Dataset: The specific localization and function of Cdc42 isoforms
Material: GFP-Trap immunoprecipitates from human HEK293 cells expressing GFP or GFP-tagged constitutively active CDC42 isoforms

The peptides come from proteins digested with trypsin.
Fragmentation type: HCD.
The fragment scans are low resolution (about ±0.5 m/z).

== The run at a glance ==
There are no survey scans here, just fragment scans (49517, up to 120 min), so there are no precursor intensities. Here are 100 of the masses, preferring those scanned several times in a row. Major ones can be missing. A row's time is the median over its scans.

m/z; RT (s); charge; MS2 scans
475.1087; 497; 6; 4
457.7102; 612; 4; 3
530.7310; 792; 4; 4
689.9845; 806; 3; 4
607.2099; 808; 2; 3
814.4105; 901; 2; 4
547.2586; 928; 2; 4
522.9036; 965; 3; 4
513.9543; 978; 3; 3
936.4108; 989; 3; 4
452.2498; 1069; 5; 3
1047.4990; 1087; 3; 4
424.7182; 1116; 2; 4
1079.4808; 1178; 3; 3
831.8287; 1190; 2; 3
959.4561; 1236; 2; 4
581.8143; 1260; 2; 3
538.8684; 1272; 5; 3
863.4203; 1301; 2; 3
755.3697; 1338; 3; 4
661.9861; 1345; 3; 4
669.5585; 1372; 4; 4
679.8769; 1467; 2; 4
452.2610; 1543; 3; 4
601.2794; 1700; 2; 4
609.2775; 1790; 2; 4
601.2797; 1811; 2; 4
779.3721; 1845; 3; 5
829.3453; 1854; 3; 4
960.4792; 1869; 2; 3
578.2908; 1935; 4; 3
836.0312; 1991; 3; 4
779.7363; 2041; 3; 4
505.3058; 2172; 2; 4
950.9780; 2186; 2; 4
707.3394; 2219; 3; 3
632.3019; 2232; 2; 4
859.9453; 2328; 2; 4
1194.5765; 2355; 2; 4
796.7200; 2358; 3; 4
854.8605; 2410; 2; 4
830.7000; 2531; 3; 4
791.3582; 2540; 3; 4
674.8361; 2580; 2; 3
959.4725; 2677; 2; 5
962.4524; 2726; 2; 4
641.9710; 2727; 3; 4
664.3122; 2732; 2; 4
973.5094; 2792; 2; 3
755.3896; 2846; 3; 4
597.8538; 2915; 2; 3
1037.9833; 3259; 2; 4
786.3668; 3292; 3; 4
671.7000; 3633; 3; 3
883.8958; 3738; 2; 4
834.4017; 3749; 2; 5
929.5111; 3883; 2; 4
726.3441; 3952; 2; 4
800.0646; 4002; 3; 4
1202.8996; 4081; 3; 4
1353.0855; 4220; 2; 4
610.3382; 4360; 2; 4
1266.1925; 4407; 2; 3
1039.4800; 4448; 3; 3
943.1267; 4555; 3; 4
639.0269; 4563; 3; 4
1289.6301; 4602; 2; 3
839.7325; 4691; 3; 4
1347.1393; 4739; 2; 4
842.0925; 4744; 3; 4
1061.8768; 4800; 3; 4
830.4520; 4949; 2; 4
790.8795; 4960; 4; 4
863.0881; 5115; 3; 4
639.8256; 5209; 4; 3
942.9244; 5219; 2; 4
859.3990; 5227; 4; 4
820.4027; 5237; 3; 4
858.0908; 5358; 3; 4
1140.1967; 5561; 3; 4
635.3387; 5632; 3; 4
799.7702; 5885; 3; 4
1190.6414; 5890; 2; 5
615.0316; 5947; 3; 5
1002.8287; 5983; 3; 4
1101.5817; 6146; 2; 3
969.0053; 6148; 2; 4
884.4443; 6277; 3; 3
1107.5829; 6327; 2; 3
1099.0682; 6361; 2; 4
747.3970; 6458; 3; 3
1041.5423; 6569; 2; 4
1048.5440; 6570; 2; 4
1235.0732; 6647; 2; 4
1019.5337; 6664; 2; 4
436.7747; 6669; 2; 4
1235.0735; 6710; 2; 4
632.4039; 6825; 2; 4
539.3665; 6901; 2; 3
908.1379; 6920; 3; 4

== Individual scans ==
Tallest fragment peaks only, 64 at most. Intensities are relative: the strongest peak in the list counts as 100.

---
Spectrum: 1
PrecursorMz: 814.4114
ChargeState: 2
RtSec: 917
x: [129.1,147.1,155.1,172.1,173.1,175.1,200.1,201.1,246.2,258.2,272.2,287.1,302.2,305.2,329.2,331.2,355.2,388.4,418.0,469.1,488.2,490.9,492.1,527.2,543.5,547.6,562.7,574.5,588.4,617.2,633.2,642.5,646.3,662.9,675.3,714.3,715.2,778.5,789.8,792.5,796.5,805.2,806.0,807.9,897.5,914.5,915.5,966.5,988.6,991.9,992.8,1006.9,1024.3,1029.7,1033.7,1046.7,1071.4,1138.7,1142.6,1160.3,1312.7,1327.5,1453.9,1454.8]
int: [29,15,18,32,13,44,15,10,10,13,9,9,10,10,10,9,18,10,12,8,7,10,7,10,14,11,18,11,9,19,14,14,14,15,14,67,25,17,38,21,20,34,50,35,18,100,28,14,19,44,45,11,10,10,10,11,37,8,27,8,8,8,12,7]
Peak assignments: 914.5 y10, 714.3 b6, 175.1 y1, 805.2 prec-H2O++, 915.5 y10 M+1, 715.2 b6 M+1, 897.5 y10-NH3, 675.3 y7, 1453.9 b15, 574.5 y6, 329.2 b3, 246.2 y2, 388.4 y4, 1029.7 y11, 1454.8 b15 M+1
Best hit: [Acetyl]-ASQNRDPAATSVAAAR, 0.99
Source protein: Ubiquitin-conjugating enzyme E2 C (UBE2C, O00762)

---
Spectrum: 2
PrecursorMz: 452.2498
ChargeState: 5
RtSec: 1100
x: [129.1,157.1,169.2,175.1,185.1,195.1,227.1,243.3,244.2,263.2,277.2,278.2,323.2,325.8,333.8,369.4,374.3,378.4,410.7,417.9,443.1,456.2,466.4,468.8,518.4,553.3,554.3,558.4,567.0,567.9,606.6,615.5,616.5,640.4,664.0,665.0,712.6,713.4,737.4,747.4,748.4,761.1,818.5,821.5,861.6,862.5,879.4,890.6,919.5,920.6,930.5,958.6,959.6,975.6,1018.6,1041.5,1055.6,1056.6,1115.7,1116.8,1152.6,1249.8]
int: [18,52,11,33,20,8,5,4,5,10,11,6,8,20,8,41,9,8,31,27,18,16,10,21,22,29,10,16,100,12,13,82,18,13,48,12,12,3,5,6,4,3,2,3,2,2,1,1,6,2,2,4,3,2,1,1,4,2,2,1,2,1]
Peak assignments: 567.0 y10++, 615.5 y11++, 157.1 a2 or y1-H2O, 664.0 y12++, 369.4 b7++, 175.1 y1, 410.7 y11+++, 417.9 b8++, 518.4 y9++, 468.8 y8++, 185.1 b2, 443.1 y12+++, 640.4 b6, 712.6 y13++, 466.4 b9++, 378.4 y10+++, 919.5 y8-NH3, 737.4 b7, 761.1 y14++, 1115.7 y10-NH3, 920.6 y8-NH3 M+1, 1116.8 y10-NH3 M+1
Best hit: ALDDKPPPPPPPVGNRPSIHR, 0.99
Source protein: WAS/WASL-interacting protein family member 1 (WIPF1, O43516)

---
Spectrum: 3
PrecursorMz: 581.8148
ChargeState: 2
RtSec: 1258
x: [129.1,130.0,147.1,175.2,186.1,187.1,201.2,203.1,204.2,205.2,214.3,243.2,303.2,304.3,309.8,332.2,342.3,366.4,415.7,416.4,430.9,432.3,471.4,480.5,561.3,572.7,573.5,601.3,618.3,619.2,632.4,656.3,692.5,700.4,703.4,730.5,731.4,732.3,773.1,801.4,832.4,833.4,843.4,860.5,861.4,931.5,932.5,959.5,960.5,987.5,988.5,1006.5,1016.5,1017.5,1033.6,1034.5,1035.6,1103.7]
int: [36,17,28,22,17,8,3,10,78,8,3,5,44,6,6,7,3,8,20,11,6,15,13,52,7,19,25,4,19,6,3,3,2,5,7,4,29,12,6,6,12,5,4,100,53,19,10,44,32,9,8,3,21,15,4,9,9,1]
Peak assignments: 860.5 b7, 204.2 y2, 861.4 b7 M+1, 480.5 b8++, 303.2 y3, 959.5 b8, 129.1 a1, 960.5 b8 M+1, 731.4 b6, 147.1 y1, 1016.5 b9, 618.3 b5, 931.5 a8, 572.7 prec-H2O++, 186.1 y2-H2O, 1017.5 b9 M+1, 432.3 y4, 471.4 b4, 732.3 b6 M+1, 832.4 a7, 366.4 b6++, 703.4 a6, 619.2 b5 M+1, 309.8 b5++, 843.4 b7-NH3, 601.3 b5-NH3, 342.3 b3, 1006.5 y9, 692.5 y6
Best hit: RANEFLEVGK, 0.99
Source protein: Eukaryotic translation initiation factor 3 subunit A (EIF3A, Q14152)

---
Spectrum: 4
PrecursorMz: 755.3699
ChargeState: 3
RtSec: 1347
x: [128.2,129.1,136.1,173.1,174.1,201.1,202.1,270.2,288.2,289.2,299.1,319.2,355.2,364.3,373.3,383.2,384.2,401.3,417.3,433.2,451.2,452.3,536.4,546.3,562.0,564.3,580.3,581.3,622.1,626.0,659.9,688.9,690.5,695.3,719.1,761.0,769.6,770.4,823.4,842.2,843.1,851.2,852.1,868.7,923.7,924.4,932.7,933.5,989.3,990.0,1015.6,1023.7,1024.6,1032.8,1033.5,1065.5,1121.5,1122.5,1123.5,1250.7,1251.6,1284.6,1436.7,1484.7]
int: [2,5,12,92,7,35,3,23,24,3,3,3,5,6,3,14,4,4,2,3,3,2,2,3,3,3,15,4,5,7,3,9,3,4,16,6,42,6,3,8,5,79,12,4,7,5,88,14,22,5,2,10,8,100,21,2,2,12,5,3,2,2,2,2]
Peak assignments: 1032.8 y18++, 173.1 a2, 932.7 y16++, 851.2 y15++, 769.6 y14++, 201.1 b2, 288.2 b3, 270.2 b3-H2O, 989.3 y17++, 719.1 y13++, 580.3 y5, 383.2 b4-H2O, 1122.5 y10, 136.1 Imm-Y, 1023.7 y18-H2O++, 688.9 y18+++, 626.0 y11++, 924.4 b16++, 1123.5 y10 M+1, 129.1 y1-H2O, 622.1 y16+++, 581.3 y5 M+1, 401.3 b4, 695.3 y6, 384.2 b4-H2O M+1, 546.3 b5-H2O, 1250.7 y11, 823.4 y7, 690.5 y12++, 659.9 y17+++, 564.3 b5, 417.3 y4, 1436.7 y13, 1251.6 y11 M+1, 1065.5 y9
Best hit: SISLYYTGEKGQNQDYRGGK, 0.99
Source protein: Nucleolin (NCL, P19338)

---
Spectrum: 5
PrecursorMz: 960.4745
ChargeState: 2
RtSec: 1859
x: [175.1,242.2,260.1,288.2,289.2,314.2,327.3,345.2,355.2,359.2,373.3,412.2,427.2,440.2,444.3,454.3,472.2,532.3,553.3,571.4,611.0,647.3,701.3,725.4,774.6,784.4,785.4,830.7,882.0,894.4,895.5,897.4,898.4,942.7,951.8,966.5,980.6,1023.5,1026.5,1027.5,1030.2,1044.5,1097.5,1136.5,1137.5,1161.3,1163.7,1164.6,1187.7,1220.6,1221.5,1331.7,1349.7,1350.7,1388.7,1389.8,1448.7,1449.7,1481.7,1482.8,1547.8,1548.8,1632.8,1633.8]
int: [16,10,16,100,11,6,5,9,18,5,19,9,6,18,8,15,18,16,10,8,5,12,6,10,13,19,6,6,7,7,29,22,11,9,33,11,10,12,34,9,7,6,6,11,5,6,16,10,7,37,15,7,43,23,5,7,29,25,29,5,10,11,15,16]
Peak assignments: 288.2 y2, 1349.7 y11, 1220.6 y10, 1026.5 y8, 951.8 prec-H2O++, 1448.7 y12, 1449.7 y12 M+1, 1350.7 y11 M+1, 897.4 y7, 373.3 b4, 784.4 y6, 355.2 b4-H2O, 472.2 b5, 260.1 b3, 1163.7 y9, 175.1 y1, 532.3 y4, 1633.8 b15 M+1, 1221.5 y10 M+1, 454.3 b5-H2O, 1632.8 b15, 774.6 y13++, 1023.5 b10, 647.3 y5, 1548.8 y13 M+1, 898.4 y7 M+1, 1136.5 b11, 242.2 b3-H2O, 1547.8 y13, 1164.6 y9 M+1, 553.3 b6-H2O, 1027.5 y8 M+1, 345.2 a4, 444.3 a5, 571.4 b6, 894.4 b9, 1331.7 y11-H2O, 785.4 y6 M+1, 1137.5 b11 M+1, 611.0 y10++, 1388.7 b13
Best hit: TGTIVVEGHELHDEDIR, 0.99
Source protein: Isoleucine--tRNA ligase, cytoplasmic (IARS1, P41252)

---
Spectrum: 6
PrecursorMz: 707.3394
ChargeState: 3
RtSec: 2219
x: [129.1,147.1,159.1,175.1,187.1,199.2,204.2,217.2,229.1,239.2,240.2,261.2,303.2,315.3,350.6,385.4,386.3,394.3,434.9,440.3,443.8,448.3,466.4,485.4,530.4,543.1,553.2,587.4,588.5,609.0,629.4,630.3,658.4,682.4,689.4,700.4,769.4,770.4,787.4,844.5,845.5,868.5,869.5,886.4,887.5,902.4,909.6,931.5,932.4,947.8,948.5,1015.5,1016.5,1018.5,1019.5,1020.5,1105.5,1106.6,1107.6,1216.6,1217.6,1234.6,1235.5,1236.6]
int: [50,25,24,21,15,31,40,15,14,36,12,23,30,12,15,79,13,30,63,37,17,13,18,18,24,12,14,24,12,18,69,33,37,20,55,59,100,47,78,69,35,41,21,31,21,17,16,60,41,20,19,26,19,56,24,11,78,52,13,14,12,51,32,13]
Peak assignments: 769.4 b8-H2O or y7-H2O, 1105.5 y11, 787.4 y7 or b8, 629.4 b6, 844.5 y8, 931.5 y9, 700.4 b7, 1018.5 y10, 1106.6 y11 M+1, 1234.6 y12, 129.1 y1-H2O, 932.4 y9 M+1, 204.2 y2, 658.4 y6, 440.3 y4, 239.2 b2, 845.5 y8 M+1, 630.3 b6 M+1, 1235.5 y12 M+1, 886.4 b9, 303.2 y3, 394.3 b8++ or y7++, 1015.5 b10, 147.1 y1, 530.4 b5, 587.4 y5, 1019.5 y10 M+1, 887.5 b9 M+1, 682.4 b7-H2O, 1016.5 b10 M+1, 609.0 y12-H2O++, 466.4 y9++, 443.8 b9++, 909.6 b18++, 187.1 y2-NH3, 350.6 b7++, 1216.6 y12-H2O, 553.2 y11++, 315.3 b6++, 1217.6 y12-H2O M+1, 588.5 y5 M+1, 543.1 b11-H2O++
Best hit: HTFSGVASVESSSGEAFHVGK, 0.99
Source protein: Alpha-2-HS-glycoprotein (AHSG, P12763, Bos taurus), a common contaminant

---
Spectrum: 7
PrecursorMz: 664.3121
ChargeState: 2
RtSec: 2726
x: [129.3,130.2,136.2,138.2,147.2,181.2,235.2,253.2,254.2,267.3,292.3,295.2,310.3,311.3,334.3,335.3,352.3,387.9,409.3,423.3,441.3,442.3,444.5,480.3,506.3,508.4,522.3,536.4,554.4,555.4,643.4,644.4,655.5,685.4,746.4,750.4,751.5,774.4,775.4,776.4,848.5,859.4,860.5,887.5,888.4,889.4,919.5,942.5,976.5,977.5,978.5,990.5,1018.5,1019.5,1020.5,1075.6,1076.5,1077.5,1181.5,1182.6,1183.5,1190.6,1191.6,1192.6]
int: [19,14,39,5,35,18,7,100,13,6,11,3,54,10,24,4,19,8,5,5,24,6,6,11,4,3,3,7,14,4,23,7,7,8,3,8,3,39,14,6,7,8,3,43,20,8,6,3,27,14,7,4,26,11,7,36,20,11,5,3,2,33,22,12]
Peak assignments: 253.2 b2, 310.3 y2, 887.5 b8, 774.4 b7, 136.2 Imm-Y, 1075.6 y9, 147.2 y1, 1190.6 y10, 976.5 y8, 1018.5 b9, 441.3 y3, 334.3 b3-H2O, 643.4 b6, 1191.6 y10 M+1, 1076.5 y9 M+1, 888.4 b8 M+1, 129.3 y1-H2O, 352.3 b3, 775.4 b7 M+1, 977.5 y8 M+1, 554.4 y4, 1019.5 b9 M+1, 292.3 y2-H2O, 480.3 b5, 685.4 y5, 859.4 a8, 235.2 b2-H2O, 644.4 b6 M+1, 536.4 y4-H2O, 848.5 y6, 655.5 prec-H2O++, 919.5 y7, 442.3 y3 M+1, 409.3 b4, 1181.5 b10, 423.3 y3-H2O, 990.5 a9, 555.4 y4 M+1, 746.4 a7, 1182.6 b10 M+1
Best hit: HDVGAYMLMYK, 0.99
Source protein: DNA-dependent protein kinase catalytic subunit (PRKDC, P78527)

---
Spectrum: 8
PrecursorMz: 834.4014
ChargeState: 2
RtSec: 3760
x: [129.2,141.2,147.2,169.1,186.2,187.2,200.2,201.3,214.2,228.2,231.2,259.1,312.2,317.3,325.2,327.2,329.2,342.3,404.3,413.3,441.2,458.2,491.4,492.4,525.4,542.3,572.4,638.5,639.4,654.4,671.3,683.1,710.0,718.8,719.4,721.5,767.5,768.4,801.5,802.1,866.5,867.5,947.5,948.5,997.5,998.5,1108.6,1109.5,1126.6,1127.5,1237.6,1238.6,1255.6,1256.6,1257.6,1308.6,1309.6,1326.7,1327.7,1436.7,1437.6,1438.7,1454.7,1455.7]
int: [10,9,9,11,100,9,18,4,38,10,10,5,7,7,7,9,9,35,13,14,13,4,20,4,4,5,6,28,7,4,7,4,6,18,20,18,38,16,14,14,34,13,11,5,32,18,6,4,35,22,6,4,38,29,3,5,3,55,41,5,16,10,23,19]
Peak assignments: 186.2 a2, 1326.7 y12, 1327.7 y12 M+1, 1255.6 y11, 767.5 y7, 214.2 b2, 342.3 b3, 1126.6 y10, 866.5 y8, 997.5 y9, 1256.6 y11 M+1, 638.5 y6, 1454.7 y13, 1127.5 y10 M+1, 491.4 y5, 1455.7 y13 M+1, 718.8 y13-H2O++, 998.5 y9 M+1, 1437.6 y13-NH3, 768.4 y7 M+1, 413.3 b4, 867.5 y8 M+1, 404.3 y4, 1438.7 y13-NH3 M+1, 129.2 y1-H2O, 147.2 y1, 639.4 y6 M+1, 325.2 b3-NH3, 317.3 y3, 671.3 b6, 1108.6 y10-H2O, 1237.6 y11-H2O, 1436.7 y13-H2O, 1308.6 y12-H2O, 542.3 b5, 492.4 y5 M+1, 525.4 b5-NH3, 654.4 b6-NH3
Best hit: NVQAEEMVEFSSGLK, 0.99
Source protein: ATP synthase F(1) complex subunit alpha, mitochondrial (ATP5F1A, P25705)

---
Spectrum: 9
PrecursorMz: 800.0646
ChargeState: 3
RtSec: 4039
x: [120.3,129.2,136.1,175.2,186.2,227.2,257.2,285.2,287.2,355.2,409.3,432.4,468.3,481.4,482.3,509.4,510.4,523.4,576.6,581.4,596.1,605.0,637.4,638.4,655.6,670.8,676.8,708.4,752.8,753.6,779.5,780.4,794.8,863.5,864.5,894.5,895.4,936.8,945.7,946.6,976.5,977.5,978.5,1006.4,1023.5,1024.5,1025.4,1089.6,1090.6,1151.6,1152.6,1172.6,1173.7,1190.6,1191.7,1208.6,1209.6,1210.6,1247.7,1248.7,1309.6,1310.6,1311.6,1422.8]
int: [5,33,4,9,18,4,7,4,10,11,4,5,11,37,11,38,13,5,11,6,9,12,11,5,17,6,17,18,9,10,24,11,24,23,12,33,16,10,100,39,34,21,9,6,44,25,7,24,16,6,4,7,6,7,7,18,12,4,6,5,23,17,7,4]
Peak assignments: 945.7 y17++, 1023.5 y9, 509.4 b4, 976.5 b8, 894.5 y8, 1024.5 y9 M+1, 1089.6 b9, 779.5 y7, 1309.6 y12, 863.5 b7, 977.5 b8 M+1, 1208.6 y11, 708.4 y6, 676.8 y18+++, 1310.6 y12 M+1, 655.6 y12++, 895.4 y8 M+1, 1090.6 b9 M+1, 510.4 b4 M+1, 605.0 y11++, 864.5 b7 M+1, 1209.6 y11 M+1, 780.4 y7 M+1, 355.2 b3-NH3, 637.4 y5, 576.6 y10++, 175.2 y1, 752.8 b13++, 1172.6 b10-H2O, 1190.6 b10, 1006.4 y9-NH3, 1151.6 y10, 1247.7 b11, 120.3 Imm-F, 638.4 y5 M+1, 1248.7 b11 M+1, 523.4 y4, 432.4 b7++, 1422.8 y13, 136.1 Imm-Y, 1152.6 y10 M+1, 409.3 y3
Best hit: [Gln->pyro-Glu]-QLFHPEQLITGKEDAANNYAR, 0.99
Source protein: Tubulin alpha-1C chain (TUBA1C, Q9BQE3) (or a close relative)

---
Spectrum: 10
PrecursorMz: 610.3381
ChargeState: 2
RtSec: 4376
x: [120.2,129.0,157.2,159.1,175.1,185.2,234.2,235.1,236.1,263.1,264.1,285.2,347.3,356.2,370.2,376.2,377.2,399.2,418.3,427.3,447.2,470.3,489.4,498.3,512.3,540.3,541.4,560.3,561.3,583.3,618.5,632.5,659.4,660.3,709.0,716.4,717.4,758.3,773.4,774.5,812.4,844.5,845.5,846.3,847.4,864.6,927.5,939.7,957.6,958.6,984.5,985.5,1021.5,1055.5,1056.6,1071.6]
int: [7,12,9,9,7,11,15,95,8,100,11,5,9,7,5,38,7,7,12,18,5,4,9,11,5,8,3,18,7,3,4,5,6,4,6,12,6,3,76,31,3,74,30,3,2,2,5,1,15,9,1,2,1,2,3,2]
Peak assignments: 263.1 b2, 235.1 a2, 773.4 y9, 844.5 y10, 376.2 b3, 774.5 y9 M+1, 845.5 y10 M+1, 560.3 y6, 234.2 y2, 957.6 y11, 716.4 y8, 418.3 y4, 129.0 y1-H2O, 347.3 y3, 489.4 y5, 958.6 y11 M+1, 561.3 b6, 120.2 Imm-F, 377.2 b3 M+1, 659.4 y7, 717.4 y8 M+1, 447.2 b4, 660.3 b7, 470.3 y11-H2O++, 1055.5 b12-H2O
Best hit: DFLAGGVAAAISK, 0.99
Source protein: ADP/ATP translocase 2 (SLC25A5, P05141)

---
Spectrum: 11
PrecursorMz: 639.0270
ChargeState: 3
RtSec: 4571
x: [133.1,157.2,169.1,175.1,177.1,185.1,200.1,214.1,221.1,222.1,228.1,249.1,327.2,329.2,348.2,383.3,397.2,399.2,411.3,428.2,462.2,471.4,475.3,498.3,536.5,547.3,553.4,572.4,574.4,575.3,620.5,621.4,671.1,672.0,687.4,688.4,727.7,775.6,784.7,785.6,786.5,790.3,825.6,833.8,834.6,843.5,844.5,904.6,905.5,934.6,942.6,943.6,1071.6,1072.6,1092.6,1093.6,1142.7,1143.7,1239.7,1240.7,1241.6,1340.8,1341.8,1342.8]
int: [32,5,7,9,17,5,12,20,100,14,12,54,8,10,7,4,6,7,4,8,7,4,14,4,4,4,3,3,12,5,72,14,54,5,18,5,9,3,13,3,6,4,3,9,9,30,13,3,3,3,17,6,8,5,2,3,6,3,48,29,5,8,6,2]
Peak assignments: 221.1 a2, 620.5 y12++, 249.1 b2, 671.1 y13++, 1239.7 y12, 843.5 y8, 1240.7 y12 M+1, 687.4 y6, 942.6 y9, 475.3 y4, 784.7 y15++, 574.4 y5, 833.8 y16++, 727.7 y14++, 175.1 y1, 1340.8 y13, 1071.6 y10, 348.2 b3, 462.2 b4, 1142.7 y11, 786.5 y7, 943.6 y9 M+1, 688.4 y6 M+1, 157.2 y1-H2O, 547.3 a5, 536.5 y10++, 1143.7 y11 M+1
Best hit: TFVNITPAEVGVLVGKDR, 0.99
Source protein: Profilin-1 (PFN1, P07737)

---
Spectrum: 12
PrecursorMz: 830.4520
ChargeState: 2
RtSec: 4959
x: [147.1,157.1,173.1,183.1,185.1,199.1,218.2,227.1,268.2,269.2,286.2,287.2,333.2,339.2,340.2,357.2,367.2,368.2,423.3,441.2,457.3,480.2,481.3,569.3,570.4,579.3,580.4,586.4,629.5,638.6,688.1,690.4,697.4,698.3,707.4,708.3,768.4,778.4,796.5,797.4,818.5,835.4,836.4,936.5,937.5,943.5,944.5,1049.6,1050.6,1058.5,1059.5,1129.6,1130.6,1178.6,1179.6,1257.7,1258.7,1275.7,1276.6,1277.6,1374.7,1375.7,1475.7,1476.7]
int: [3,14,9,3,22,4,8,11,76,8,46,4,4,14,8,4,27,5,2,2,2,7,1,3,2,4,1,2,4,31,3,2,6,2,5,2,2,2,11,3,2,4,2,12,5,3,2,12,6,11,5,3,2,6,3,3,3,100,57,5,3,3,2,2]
Peak assignments: 1275.7 y11, 268.2 b3-H2O, 1276.6 y11 M+1, 286.2 b3, 638.6 y11++, 367.2 b4-H2O, 185.1 b2, 157.1 a2, 936.5 y8, 1049.6 y9, 218.2 y2, 480.2 y4, 1178.6 y10, 1050.6 y9 M+1, 937.5 y8 M+1, 707.4 y6, 835.4 y7, 357.2 a4, 579.3 y5, 333.2 y3, 1258.7 y11-NH3, 1374.7 y12, 1257.7 y11-H2O, 688.1 y12++, 147.1 y1, 1179.6 y10 M+1, 1375.7 y12 M+1, 818.5 y7-NH3, 1475.7 y13, 708.3 y6 M+1, 836.4 y7 M+1, 1476.7 y13 M+1, 690.4 y6-NH3, 580.4 y5 M+1, 481.3 y4 M+1
Best hit: ALTVPELTQQVFDAK, 0.99
Source protein: Tubulin beta chain (TUBB, P07437)

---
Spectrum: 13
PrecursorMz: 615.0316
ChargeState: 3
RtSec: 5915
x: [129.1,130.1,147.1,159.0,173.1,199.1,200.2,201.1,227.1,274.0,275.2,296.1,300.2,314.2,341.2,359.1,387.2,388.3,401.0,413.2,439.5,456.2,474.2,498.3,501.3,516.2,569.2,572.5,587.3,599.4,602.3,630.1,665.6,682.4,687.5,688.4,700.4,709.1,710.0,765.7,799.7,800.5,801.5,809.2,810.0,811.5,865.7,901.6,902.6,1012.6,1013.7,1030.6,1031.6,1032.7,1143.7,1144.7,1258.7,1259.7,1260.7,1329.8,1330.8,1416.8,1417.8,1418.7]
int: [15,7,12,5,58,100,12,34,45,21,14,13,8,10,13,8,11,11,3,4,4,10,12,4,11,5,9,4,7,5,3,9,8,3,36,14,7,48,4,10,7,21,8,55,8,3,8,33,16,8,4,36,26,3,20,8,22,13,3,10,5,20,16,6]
Peak assignments: 199.1 a2, 809.2 y15++, 709.1 y13++, 227.1 b2, 687.5 y6, 1030.6 y9, 901.6 y8, 1031.6 y9 M+1, 1258.7 y11, 800.5 y7, 1416.8 y13, 1143.7 y10, 1417.8 y13 M+1, 902.6 y8 M+1, 129.1 y1-H2O, 688.4 y6 M+1, 275.2 y2, 1259.7 y11 M+1, 296.1 b3-H2O, 147.1 y1, 501.3 y4, 388.3 y3, 314.2 b3, 765.7 y14++, 1329.8 y12, 630.1 y11++, 1012.6 y9-H2O, 801.5 y7 M+1, 665.6 y12++, 865.7 y16++, 1144.7 y10 M+1, 700.4 b7, 1330.8 y12 M+1, 572.5 y10++, 1013.7 y9-H2O M+1, 682.4 b7-H2O, 401.0 y7++
Best hit: ILSISADIETIGEILKK, 0.99
Source protein: Heterogeneous nuclear ribonucleoprotein K (HNRNPK, P61978)

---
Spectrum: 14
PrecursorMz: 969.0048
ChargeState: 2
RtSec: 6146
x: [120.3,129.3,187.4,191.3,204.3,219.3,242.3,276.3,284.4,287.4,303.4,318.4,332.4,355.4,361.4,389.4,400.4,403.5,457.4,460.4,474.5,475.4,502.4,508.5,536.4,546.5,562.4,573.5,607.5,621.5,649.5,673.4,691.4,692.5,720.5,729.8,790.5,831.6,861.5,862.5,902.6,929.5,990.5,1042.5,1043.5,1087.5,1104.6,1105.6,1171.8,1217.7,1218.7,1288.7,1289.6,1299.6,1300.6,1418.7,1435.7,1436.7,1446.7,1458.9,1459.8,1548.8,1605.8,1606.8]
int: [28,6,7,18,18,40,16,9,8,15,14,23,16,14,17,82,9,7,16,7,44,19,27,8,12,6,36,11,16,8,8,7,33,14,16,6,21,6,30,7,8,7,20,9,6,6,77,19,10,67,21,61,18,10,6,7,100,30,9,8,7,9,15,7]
Peak assignments: 1435.7 y14, 389.4 b4, 1104.6 y11, 1217.7 y12, 1288.7 y13, 474.5 a5, 219.3 b2, 562.4 y6, 691.4 y7, 861.5 y9, 1436.7 y14 M+1, 502.4 b5, 1218.7 y12 M+1, 790.5 y8, 990.5 y10, 1105.6 y11 M+1, 204.3 y2, 1289.6 y13 M+1, 191.3 a2, 361.4 a4, 457.4 y5-H2O, 720.5 b7, 332.4 b3, 1605.8 y16, 303.4 y3, 400.4 y4-H2O, 1548.8 y15, 621.5 a6, 649.5 b6, 673.4 y7-H2O, 929.5 b9-H2O, 862.5 y9 M+1, 187.4 y2-NH3, 1418.7 y14-NH3, 1087.5 y11-NH3, 129.3 y1-H2O
Best hit: FALGIFAINEAVESGDVGK, 0.99
Source protein: Ras GTPase-activating-like protein IQGAP1 (IQGAP1, P46940)

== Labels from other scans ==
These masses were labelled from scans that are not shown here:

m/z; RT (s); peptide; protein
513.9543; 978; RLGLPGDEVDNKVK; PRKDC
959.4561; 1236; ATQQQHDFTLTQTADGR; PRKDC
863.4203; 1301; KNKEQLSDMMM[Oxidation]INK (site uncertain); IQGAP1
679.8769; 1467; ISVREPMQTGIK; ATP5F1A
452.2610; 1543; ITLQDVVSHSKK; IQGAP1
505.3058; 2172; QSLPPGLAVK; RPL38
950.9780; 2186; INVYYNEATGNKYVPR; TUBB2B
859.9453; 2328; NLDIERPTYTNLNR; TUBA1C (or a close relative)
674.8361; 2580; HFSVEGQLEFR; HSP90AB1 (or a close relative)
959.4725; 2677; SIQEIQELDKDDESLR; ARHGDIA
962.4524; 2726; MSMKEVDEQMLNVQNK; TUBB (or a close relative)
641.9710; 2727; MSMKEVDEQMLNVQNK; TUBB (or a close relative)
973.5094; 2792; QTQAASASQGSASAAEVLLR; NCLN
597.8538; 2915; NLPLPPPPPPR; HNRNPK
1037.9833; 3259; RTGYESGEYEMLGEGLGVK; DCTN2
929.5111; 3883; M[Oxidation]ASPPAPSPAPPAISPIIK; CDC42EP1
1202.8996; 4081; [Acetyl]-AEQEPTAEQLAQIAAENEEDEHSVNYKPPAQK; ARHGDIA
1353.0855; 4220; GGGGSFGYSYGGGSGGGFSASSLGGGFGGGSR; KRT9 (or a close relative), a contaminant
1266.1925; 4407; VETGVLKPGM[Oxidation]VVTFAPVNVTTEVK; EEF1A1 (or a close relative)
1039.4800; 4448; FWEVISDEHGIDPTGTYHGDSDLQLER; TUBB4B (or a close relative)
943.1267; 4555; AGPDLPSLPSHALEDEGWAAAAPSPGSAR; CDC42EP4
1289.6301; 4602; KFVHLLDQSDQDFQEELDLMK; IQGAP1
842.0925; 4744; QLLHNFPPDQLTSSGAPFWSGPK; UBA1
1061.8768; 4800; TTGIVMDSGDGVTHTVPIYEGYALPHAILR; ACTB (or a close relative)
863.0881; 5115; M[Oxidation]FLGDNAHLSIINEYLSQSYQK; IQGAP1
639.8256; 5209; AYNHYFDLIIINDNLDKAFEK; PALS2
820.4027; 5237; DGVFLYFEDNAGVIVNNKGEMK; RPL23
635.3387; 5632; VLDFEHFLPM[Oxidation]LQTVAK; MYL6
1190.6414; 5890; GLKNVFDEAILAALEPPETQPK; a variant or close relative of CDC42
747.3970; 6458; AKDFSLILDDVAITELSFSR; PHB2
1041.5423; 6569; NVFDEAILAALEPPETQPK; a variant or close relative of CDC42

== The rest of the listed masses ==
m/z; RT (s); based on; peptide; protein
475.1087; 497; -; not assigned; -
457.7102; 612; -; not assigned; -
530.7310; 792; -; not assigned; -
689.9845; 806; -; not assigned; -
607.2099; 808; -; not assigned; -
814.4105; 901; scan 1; [Acetyl]-ASQNRDPAATSVAAAR; UBE2C
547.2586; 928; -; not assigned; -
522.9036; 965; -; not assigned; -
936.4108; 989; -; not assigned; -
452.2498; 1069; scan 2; ALDDKPPPPPPPVGNRPSIHR; WIPF1
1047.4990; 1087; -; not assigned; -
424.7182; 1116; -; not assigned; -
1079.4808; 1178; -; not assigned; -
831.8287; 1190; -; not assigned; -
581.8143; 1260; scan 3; RANEFLEVGK; EIF3A
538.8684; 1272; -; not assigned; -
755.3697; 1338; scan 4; SISLYYTGEKGQNQDYRGGK; NCL
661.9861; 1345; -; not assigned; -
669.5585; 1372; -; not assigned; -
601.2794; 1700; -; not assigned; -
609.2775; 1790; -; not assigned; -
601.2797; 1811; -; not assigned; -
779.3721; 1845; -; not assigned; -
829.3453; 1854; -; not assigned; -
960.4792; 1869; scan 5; TGTIVVEGHELHDEDIR; IARS1
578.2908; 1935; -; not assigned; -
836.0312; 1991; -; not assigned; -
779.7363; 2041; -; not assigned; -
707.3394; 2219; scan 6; HTFSGVASVESSSGEAFHVGK; AHSG of Bos taurus, a contaminant
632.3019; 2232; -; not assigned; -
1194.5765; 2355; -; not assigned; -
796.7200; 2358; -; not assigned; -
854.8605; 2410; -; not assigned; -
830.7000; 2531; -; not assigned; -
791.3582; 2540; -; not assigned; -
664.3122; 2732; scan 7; HDVGAYMLMYK; PRKDC
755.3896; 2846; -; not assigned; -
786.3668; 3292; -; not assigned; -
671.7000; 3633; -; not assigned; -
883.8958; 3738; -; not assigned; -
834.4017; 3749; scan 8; NVQAEEMVEFSSGLK; ATP5F1A
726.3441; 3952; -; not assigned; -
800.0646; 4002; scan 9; [Gln->pyro-Glu]-QLFHPEQLITGKEDAANNYAR; TUBA1C (or a close relative)
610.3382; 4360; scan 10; DFLAGGVAAAISK; SLC25A5
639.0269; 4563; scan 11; TFVNITPAEVGVLVGKDR; PFN1
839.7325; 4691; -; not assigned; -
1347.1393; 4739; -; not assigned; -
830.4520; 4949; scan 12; ALTVPELTQQVFDAK; TUBB
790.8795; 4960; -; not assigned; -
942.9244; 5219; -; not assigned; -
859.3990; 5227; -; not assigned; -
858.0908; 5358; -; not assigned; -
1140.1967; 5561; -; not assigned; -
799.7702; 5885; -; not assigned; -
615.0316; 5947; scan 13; ILSISADIETIGEILKK; HNRNPK
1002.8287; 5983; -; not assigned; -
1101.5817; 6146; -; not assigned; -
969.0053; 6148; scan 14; FALGIFAINEAVESGDVGK; IQGAP1
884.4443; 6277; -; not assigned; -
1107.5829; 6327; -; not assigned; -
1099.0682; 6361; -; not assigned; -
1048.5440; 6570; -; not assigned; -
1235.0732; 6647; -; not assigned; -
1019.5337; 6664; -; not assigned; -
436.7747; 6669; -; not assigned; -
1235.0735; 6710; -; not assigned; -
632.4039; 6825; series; likely an ethoxylated polymer, in a series with steps of C2H4O; -
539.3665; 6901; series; likely an ethoxylated polymer, in a series with steps of C2H4O; -
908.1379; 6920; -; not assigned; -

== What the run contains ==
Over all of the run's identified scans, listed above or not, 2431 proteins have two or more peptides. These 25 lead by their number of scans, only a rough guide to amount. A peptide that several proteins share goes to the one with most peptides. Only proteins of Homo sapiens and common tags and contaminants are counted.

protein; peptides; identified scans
Ras GTPase-activating-like protein IQGAP1 (IQGAP1, P46940); 136; 496
DNA-dependent protein kinase catalytic subunit (PRKDC, P78527); 230; 402
Cell division control protein 42 homolog (CDC42, P60953); 36; 346
Tubulin beta chain (TUBB, P07437); 48; 284
Ras GTPase-activating-like protein IQGAP2 (IQGAP2, Q13576); 95; 180
Elongation factor 1-alpha 1 (EEF1A1, P68104) (or a close relative); 35; 155
Stalled ribosome sensor GCN1 (GCN1, Q92616); 102; 154
Cytoplasmic dynein 1 heavy chain 1 (DYNC1H1, Q14204); 113; 139
Tubulin alpha-1C chain (TUBA1C, Q9BQE3); 41; 139
Serine/threonine-protein kinase MRCK alpha (CDC42BPA, Q5VT25); 79; 123
Keratin, type I cytoskeletal 9 (KRT9, P35527), a common contaminant; 39; 113
Rho GDP-dissociation inhibitor 1 (ARHGDIA, P52565); 17; 108
Actin, cytoplasmic 1 (ACTB, P60709); 26; 102
Midasin (MDN1, Q9NU22); 78; 99
Fatty acid synthase (FASN, P49327); 72; 99
Ras GTPase-activating-like protein IQGAP3 (IQGAP3, Q86VI3); 69; 99
Heat shock protein HSP 90-beta (HSP90AB1, P08238); 43; 96
Serine/threonine-protein kinase mTOR (MTOR, P42345); 74; 95
Importin-5 (IPO5, O00410); 50; 92
Keratin, type II cytoskeletal 1 (KRT1, P04264), a common contaminant; 43; 90
Serine/threonine-protein kinase MRCK beta (CDC42BPB, Q9Y5S2); 52; 86
Cdc42 effector protein 1 (CDC42EP1, Q00587); 27; 86
Bifunctional glutamate/proline--tRNA ligase (EPRS1, P07814); 56; 85
Myosin light polypeptide 6 (MYL6, P60660); 23; 78
ADP/ATP translocase 2 (SLC25A5, P05141); 28; 77